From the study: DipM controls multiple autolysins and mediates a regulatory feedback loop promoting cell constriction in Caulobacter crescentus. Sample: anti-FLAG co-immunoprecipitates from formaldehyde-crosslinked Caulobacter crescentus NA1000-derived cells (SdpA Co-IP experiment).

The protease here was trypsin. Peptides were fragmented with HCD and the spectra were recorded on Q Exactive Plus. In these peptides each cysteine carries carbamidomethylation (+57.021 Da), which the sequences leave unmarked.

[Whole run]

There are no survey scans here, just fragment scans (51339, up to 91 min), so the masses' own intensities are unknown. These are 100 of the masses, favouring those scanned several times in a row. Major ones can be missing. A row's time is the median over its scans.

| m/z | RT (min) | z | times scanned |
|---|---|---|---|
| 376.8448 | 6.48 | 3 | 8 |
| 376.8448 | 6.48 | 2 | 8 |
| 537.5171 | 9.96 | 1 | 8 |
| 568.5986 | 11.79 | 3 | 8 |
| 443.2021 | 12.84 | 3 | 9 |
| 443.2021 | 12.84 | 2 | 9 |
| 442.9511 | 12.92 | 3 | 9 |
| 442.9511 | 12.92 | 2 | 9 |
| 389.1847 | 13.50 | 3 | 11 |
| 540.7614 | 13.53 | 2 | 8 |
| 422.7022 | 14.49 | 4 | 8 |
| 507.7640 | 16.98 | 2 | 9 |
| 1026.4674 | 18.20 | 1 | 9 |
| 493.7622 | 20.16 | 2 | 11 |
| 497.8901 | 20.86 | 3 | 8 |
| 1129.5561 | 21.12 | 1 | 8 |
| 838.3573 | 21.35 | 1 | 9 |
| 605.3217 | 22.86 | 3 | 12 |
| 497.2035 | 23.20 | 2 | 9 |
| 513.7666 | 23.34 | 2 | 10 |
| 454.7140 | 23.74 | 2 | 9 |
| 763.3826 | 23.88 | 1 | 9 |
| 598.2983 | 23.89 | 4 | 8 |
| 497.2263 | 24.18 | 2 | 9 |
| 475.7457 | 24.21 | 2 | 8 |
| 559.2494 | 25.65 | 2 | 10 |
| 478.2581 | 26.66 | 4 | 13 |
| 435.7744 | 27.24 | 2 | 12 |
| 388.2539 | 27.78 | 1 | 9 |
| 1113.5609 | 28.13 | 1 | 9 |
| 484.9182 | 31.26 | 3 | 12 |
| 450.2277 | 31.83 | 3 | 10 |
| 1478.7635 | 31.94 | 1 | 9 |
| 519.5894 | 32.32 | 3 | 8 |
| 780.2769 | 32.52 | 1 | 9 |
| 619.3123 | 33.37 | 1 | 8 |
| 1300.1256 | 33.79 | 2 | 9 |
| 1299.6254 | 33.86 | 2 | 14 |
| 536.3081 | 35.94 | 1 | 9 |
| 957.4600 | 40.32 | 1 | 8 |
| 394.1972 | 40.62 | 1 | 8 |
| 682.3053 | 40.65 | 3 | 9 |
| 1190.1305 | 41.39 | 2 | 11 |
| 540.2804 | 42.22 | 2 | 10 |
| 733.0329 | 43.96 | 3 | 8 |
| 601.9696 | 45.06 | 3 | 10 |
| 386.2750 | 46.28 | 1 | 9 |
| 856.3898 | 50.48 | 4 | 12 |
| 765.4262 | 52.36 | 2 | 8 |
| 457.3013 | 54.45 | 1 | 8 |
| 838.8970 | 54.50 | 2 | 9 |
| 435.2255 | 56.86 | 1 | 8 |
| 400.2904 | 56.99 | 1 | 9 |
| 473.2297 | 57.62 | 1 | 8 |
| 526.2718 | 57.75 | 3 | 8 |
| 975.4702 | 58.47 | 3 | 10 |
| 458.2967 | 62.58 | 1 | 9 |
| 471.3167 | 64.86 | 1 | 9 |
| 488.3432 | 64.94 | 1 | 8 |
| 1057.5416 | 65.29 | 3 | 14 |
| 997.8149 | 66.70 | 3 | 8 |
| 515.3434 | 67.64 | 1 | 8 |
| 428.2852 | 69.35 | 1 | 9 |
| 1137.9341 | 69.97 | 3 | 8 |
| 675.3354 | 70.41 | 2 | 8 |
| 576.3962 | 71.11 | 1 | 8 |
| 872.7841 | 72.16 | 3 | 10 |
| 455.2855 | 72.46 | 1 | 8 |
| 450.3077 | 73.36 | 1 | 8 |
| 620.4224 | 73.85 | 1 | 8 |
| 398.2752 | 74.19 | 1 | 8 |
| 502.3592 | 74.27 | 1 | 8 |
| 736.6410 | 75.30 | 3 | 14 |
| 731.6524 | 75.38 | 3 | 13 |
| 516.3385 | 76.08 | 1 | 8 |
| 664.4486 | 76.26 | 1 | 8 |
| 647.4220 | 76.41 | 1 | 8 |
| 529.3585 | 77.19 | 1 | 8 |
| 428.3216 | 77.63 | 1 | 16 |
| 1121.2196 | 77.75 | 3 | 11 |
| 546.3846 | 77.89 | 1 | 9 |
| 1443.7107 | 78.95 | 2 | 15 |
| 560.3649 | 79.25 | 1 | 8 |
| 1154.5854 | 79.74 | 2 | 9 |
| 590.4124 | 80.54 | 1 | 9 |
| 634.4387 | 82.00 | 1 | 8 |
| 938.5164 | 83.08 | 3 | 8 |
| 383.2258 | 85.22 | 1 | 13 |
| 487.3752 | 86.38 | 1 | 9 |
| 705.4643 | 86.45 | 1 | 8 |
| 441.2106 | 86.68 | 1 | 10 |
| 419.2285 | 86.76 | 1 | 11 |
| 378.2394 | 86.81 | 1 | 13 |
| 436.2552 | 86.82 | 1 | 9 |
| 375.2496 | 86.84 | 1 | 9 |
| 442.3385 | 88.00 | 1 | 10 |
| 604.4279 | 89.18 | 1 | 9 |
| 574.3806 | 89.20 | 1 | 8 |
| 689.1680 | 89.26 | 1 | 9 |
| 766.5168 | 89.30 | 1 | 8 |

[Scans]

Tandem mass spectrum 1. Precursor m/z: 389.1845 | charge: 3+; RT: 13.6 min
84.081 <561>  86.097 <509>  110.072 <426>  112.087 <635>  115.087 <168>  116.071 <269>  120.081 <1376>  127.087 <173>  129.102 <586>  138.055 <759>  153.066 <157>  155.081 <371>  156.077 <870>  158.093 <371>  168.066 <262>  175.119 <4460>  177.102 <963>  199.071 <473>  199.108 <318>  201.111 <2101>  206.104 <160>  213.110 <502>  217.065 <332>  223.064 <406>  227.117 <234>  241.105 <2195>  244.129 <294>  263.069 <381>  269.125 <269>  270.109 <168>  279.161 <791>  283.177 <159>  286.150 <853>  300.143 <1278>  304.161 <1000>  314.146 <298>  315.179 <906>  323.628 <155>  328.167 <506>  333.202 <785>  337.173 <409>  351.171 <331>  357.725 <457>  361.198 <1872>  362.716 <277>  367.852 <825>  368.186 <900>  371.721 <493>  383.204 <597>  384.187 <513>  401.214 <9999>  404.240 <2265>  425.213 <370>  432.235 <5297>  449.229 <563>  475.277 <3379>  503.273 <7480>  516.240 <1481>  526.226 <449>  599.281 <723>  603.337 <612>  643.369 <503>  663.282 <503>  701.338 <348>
Peak assignments: [(175.12, "y1 +R"), (304.16, "y2 +E"), (401.21, "y3 +P"), (201.11, "y3(2+)"), (516.24, "y4 +D"), (663.28, "y5 +M(ox)"), (361.20, "b3 +RGF"), (432.24, "b4 +A"), (503.27, "b5 +A"), (158.09, "y1-17"), (286.15, "y2-18"), (383.20, "y3-18"), (384.19, "y3-17"), (599.28, "y5-64"), (323.63, "y5-17(2+)"), (701.34, "b7-64"), (333.20, "a3"), (404.24, "a4"), (475.28, "a5"), (367.85, "p-64(3+)"), (263.07, "M(ox)D internal"), (112.09, "imm. R-17"), (120.08, "imm. F"), (368.19, "p-64(3+) M+1")]
Candidate: RGFAAM(ox)DPER
ID confidence: 99%
From: General stress protein GsiB (CCNA_01236, A0A0H3C7G4)

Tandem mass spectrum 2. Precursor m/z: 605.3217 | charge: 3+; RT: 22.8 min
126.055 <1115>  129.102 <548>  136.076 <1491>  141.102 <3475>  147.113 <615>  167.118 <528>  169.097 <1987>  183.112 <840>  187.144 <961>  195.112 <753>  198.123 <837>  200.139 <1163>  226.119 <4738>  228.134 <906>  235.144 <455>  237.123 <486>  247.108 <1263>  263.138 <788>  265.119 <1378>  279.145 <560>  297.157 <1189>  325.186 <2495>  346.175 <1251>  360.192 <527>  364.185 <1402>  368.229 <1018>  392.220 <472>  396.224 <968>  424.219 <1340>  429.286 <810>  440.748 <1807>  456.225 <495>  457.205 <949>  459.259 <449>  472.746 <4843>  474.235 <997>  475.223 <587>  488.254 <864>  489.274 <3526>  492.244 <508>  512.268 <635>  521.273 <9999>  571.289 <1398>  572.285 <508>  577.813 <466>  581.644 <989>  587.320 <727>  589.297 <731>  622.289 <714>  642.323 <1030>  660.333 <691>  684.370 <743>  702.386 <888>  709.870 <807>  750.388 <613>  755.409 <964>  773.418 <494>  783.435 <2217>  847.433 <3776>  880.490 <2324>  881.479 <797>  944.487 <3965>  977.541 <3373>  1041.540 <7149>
Peak assignments: [(147.11, "y1 +K"), (622.29, "y5"), (750.39, "y6 +K"), (847.43, "y7 +P"), (424.22, "y7(2+)"), (944.49, "y8 +P"), (472.75, "y8(2+)"), (1041.54, "y9 +P"), (521.27, "y9(2+)"), (577.81, "y10(2+) +I"), (709.87, "y12(2+) +YT"), (581.64, "y15(3+) +PQV"), (169.10, "b2 +AP"), (297.16, "b3 +Q"), (396.22, "b4 +V"), (660.33, "b6 +YT"), (773.42, "b7 +I"), (129.10, "y1-18"), (200.14, "y2-18"), (783.44, "y7-64"), (392.22, "y7-64(2+)"), (880.49, "y8-64"), (440.75, "y8-64(2+)"), (977.54, "y9-64"), (489.27, "y9-64(2+)"), (512.27, "y9-18(2+)"), (279.15, "b3-18"), (642.32, "b6-18"), (755.41, "b7-18"), (141.10, "a2"), (368.23, "a4"), (167.12, "PP-28 internal"), (195.11, "PP internal"), (198.12, "PQ-28 internal"), (226.12, "PQ internal"), (228.13, "QV internal"), (235.14, "VY-28 internal"), (237.12, "YT-28 internal"), (247.11, "YT-18 internal"), (263.14, "VY internal"), (265.12, "YT internal"), (325.19, "PQV internal"), (346.18, "VYT-18 internal"), (364.19, "VYT internal"), (492.24, "QVYT internal"), (589.30, "PQVYT internal"), (702.39, "PQVYTI internal"), (136.08, "imm. Y")]
Candidate: APQVYTIPPPKEQM(ox)AK
ID confidence: 99%

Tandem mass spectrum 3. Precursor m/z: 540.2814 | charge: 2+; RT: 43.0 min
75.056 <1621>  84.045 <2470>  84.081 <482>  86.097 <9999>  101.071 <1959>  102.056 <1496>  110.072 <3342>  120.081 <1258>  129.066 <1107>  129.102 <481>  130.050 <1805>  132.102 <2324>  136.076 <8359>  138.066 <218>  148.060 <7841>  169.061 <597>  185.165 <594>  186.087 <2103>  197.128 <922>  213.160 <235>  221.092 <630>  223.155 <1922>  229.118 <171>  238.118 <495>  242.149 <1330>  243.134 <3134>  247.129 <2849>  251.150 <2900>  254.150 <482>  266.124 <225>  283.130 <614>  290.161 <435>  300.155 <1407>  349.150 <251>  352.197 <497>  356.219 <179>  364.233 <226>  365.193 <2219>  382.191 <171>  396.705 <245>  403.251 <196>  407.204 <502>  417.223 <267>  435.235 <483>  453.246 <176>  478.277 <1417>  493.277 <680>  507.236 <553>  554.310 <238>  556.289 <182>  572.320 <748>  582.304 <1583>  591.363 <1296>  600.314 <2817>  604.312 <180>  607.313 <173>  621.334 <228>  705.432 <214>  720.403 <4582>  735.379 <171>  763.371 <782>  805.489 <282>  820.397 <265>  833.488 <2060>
Peak assignments: [(607.31, "y5"), (720.40, "y6 +L"), (572.32, "b5"), (352.20, "y6-17(2+)"), (554.31, "b5-18"), (86.10, "imm. L/I"), (120.08, "imm. F")]
Candidate: MIDLVFDAR
ID confidence: 85%
From: Pirin-like protein CC_3178 (CC_3178, P58114)
Looks chimeric with: VQHLLEIVE, 2+, precursor 540.31. Ions: y1 148.06, y2 247.13, b3 365.19, b4 478.28, b5 591.36, b7 833.49

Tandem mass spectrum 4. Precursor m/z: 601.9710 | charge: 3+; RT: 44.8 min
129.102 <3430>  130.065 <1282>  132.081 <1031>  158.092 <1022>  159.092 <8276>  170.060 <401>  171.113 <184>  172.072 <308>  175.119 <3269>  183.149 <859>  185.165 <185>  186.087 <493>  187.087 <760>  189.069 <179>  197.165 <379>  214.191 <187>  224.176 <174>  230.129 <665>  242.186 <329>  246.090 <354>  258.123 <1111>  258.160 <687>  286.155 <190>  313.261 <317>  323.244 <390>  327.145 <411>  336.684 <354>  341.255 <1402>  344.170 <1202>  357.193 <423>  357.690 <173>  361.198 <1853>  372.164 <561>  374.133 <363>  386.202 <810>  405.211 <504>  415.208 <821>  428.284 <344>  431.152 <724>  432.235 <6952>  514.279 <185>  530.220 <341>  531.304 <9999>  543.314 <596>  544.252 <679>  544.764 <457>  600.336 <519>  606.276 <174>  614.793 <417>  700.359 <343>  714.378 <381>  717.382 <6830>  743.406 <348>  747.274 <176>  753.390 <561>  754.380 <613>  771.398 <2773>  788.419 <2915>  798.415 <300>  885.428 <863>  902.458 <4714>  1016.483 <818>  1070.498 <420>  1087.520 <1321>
Peak assignments: [(175.12, "y1 +R"), (361.20, "y2 +W"), (432.24, "y3 +A"), (531.30, "y4 +V"), (717.38, "y5 +W"), (788.42, "y6 +A"), (242.19, "b2 +KI"), (341.26, "b3 +V"), (428.28, "b4 +S"), (543.31, "b5 +D"), (600.34, "b6 +G"), (714.38, "b7 +N"), (357.69, "b7(2+)"), (771.40, "b8 +G"), (386.20, "b8(2+)"), (1016.48, "b10 +MN"), (1087.52, "b11 +A"), (158.09, "y1-17"), (344.17, "y2-17"), (415.21, "y3-17"), (514.28, "y4-17"), (700.36, "y5-17"), (224.18, "b2-18"), (323.24, "b3-18"), (753.39, "b8-18"), (1070.50, "b11-17"), (214.19, "a2"), (313.26, "a3"), (743.41, "a8"), (171.11, "VA internal"), (172.07, "GN internal"), (186.09, "NA internal"), (189.07, "GM internal"), (230.13, "AW-28 internal"), (246.09, "MN internal"), (258.12, "AW internal"), (258.16, "WV-28 internal"), (286.16, "WV internal"), (357.19, "AWV internal"), (372.16, "NAW internal"), (374.13, "SDGN internal"), (159.09, "imm. W")]
Candidate: KIVSDGNGMNAWVAWR
ID confidence: 99%
From: Lysozyme C (LYZ, P00698, Gallus gallus), a common contaminant

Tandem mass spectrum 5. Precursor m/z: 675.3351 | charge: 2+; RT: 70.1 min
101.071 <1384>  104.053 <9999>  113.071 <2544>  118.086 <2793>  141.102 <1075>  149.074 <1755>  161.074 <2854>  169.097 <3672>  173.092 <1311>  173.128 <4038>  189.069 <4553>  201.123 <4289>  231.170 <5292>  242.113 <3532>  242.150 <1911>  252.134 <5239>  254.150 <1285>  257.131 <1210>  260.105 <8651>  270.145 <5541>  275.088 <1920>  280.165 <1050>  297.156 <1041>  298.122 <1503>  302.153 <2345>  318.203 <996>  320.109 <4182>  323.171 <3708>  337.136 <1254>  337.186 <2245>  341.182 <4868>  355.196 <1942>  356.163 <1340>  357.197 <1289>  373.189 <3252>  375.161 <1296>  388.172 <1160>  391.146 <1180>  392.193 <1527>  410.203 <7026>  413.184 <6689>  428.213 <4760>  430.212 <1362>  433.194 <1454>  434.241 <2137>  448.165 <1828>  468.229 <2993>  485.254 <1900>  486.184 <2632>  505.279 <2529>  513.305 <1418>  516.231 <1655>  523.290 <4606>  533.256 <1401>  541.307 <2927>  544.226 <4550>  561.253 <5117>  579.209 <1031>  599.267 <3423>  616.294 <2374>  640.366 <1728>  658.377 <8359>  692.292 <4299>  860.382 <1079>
Peak assignments: [(118.09, "y1 +V"), (231.17, "y2 +L"), (318.20, "y3 +S"), (658.38, "y7"), (189.07, "b2 +GM"), (320.11, "b3 +M"), (448.17, "b4 +Q"), (561.25, "b5 +L"), (692.29, "b6 +M"), (860.38, "b8 +PA"), (640.37, "y7-18"), (544.23, "b5-17"), (161.07, "a2"), (533.26, "a5"), (252.13, "PAT-18 internal"), (270.15, "PAT internal"), (341.18, "PATA internal"), (373.19, "MQL internal"), (391.15, "MMQ internal"), (428.21, "PATAS internal"), (101.07, "imm. Q"), (104.05, "imm. M")]
Candidate: GMMQLMPATASLV
ID confidence: 99%
From: Soluble lytic murein transglycosylase SdpA (sdpA, A0A0H3C7P1)

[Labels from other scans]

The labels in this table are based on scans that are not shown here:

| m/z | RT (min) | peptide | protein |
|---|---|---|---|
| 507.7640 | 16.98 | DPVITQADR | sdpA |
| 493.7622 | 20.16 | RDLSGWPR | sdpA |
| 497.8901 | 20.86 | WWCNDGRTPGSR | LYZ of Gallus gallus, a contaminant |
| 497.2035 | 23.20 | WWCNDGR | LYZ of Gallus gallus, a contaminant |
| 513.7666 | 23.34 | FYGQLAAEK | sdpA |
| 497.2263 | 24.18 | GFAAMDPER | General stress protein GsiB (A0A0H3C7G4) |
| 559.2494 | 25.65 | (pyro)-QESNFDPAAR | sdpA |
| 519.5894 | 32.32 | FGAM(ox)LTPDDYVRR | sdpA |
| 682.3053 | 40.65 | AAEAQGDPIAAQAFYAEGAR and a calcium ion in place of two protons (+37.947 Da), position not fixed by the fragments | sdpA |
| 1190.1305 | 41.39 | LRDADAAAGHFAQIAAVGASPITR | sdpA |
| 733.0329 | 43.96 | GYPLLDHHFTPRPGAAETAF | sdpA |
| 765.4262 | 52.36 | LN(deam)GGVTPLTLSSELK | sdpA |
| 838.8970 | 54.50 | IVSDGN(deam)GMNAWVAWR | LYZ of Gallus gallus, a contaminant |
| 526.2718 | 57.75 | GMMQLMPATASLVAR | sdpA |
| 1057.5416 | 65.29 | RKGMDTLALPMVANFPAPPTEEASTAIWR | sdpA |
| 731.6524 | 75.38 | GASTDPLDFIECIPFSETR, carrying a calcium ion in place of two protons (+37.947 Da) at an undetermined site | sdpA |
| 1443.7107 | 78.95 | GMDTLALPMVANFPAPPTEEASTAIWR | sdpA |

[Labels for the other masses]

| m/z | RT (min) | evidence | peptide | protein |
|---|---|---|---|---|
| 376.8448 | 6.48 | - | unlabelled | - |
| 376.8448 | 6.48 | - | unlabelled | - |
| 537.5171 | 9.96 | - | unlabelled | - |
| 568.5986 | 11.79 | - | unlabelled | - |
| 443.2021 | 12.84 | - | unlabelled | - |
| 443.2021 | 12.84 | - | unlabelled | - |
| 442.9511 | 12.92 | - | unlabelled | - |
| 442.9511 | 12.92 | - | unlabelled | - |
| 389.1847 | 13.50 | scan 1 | RGFAAM(ox)DPER | General stress protein GsiB (A0A0H3C7G4) |
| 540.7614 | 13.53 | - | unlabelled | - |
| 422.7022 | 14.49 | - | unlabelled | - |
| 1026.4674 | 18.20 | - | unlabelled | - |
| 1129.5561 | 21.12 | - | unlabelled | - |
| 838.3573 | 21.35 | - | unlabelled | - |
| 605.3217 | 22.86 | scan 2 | APQVYTIPPPKEQM(ox)AK | - |
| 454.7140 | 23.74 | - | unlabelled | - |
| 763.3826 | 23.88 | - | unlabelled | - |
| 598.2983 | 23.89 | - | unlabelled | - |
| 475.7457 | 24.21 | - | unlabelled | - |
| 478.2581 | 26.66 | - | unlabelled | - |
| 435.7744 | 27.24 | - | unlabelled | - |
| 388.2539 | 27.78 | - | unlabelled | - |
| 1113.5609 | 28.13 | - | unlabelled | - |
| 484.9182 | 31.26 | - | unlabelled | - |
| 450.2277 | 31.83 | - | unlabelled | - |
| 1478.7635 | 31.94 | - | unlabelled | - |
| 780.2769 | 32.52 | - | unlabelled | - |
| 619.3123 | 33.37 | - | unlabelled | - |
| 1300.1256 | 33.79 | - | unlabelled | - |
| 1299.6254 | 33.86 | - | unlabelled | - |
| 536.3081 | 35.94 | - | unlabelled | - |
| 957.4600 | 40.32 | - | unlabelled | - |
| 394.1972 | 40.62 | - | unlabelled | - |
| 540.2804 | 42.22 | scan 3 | MIDLVFDAR | CC_3178 |
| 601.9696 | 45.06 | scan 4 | KIVSDGNGMNAWVAWR | LYZ of Gallus gallus, a contaminant |
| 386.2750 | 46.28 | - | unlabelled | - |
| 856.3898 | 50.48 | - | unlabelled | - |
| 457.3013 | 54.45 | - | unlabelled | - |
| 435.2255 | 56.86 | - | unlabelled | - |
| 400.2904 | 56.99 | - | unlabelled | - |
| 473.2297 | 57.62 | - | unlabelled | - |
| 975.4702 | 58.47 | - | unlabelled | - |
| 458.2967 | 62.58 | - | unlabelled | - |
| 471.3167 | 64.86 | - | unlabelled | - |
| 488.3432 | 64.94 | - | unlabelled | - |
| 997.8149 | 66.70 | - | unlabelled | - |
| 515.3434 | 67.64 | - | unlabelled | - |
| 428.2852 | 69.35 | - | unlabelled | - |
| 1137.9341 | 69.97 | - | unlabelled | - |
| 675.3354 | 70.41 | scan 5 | GMMQLMPATASLV | sdpA |
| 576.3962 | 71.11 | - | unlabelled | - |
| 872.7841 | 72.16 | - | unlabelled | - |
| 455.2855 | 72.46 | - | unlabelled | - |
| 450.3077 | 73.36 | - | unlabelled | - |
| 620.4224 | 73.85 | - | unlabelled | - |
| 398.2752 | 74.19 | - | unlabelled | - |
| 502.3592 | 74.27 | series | probably an ethoxylated polymer, in a series 44.026 Da apart in neutral mass | - |
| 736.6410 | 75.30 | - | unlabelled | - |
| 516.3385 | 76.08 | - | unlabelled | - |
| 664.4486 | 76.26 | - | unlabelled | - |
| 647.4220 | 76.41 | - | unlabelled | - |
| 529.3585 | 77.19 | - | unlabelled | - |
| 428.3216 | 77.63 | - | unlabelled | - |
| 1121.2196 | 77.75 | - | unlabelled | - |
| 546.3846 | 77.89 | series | probably an ethoxylated polymer, in a series 44.026 Da apart in neutral mass | - |
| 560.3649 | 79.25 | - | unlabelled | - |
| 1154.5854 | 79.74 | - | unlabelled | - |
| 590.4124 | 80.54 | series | probably an ethoxylated polymer, in a series 44.026 Da apart in neutral mass | - |
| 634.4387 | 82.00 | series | probably an ethoxylated polymer, in a series 44.026 Da apart in neutral mass | - |
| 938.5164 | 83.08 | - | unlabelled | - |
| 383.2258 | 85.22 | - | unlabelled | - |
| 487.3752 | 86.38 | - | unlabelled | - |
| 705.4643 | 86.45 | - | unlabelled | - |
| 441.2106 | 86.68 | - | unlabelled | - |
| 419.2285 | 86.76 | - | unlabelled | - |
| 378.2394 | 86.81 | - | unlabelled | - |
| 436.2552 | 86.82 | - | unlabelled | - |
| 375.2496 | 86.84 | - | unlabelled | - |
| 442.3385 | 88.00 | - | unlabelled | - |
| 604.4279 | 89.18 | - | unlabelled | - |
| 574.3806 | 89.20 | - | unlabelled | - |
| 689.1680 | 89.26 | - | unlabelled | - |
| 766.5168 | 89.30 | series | probably an ethoxylated polymer, in a series 44.026 Da apart in neutral mass | - |

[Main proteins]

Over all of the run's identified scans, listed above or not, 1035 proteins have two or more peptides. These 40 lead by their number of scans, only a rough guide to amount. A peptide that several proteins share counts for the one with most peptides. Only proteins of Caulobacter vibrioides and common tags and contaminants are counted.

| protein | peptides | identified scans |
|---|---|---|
| Soluble lytic murein transglycosylase SdpA (sdpA, A0A0H3C7P1) | 338 | 5629 |
| Lysozyme C (LYZ, P00698, Gallus gallus), a common contaminant | 40 | 279 |
| Elongation factor Tu (tufA, Q99QM0) | 51 | 246 |
| Elongation factor G (fusA, B8H414) | 69 | 205 |
| beta-glucosidase (CCNA_03149, A0A0H3CBJ4) | 71 | 185 |
| Chaperonin GroEL (groEL, B8H163) | 47 | 181 |
| DNA-directed RNA polymerase subunit beta (rpoB, B8GZW7) | 84 | 165 |
| Cell division protein DipM (dipM, A0A0H3C9Q9) | 48 | 136 |
| DNA-directed RNA polymerase subunit beta' (rpoC, Q9AAU1) | 68 | 128 |
| Chaperone protein DnaK (dnaK, P20442) | 43 | 123 |
| M16 family peptidase (CCNA_02661, A0A0H3CB39) | 47 | 108 |
| ATP synthase subunit alpha (atpA, B8H5I2) | 39 | 102 |
| Trigger factor (tig, B8GX17) | 37 | 102 |
| Adenosylhomocysteinase (ahcY, Q9ABH0) | 44 | 101 |
| Peptidase, M16 family (CCNA_02721, A0A0H3CCX1) | 51 | 99 |
| Pyruvate, phosphate dikinase (CCNA_01538, A0A0H3C7L8) | 43 | 99 |
| Translation initiation factor IF-2 (infB, Q9AC25) | 49 | 98 |
| ATP synthase subunit beta (atpD, Q9A2V9) | 35 | 98 |
| Elongation factor Ts (tsf, B8GWS2) | 28 | 92 |
| Zinc metalloprotease (CCNA_03619, A0A0H3CCN8) | 50 | 89 |
| 5-methyltetrahydropteroyltriglutamate--homocysteine methyltransferase (metE, Q9AAW1) | 37 | 83 |
| Glutamine synthetase (glnA, A0A0H3C9D7) | 28 | 81 |
| Uncharacterized protein (CCNA_00398, A0A0H3C6R0) | 30 | 79 |
| 2-oxoglutarate dehydrogenase E1 component (sucA, A0A0H3C4B5) | 41 | 76 |
| Protein translocase subunit SecA (secA, B8H392) | 42 | 74 |
| 30S ribosomal protein S1 (CCNA_03702, A0A0H3CCW5) | 36 | 73 |
| Lysophospholipase L2 (CCNA_01808, A0A0H3C897) | 23 | 68 |
| Acylamino-acid-releasing enzyme (CCNA_03355, A0A0H3CC42) | 28 | 63 |
| D-3-phosphoglycerate dehydrogenase (CCNA_03322, A0A0H3CCT7) | 29 | 62 |
| Acetyl-CoA acetyltransferase (CCNA_00544, A0A0H3C5Q0) | 23 | 62 |
| General stress protein GsiB (CCNA_01236, A0A0H3C7G4) | 8 | 62 |
| M28-family zinc peptidase (CCNA_03205, A0A0H3CE84) | 36 | 61 |
| Methionine adenosyltransferase (metK, A0A0H3C5U2) | 30 | 59 |
| Enolase (eno, B8GW68) | 27 | 59 |
| Trypsin (P00761, Sus scrofa), a common contaminant | 13 | 59 |
| Transcription termination factor Rho (rho, A0A0H3CG88) | 29 | 57 |
| Alanine--tRNA ligase (alaS, Q9A5C1) | 37 | 56 |
| Polyribonucleotide nucleotidyltransferase (pnp, B8GWZ0) | 33 | 53 |
| Alkaline phosphatase (CCNA_01636, A0A0H3C7W8) | 30 | 52 |
| Aconitate hydratase (acnA, A0A0H3CE29) | 23 | 52 |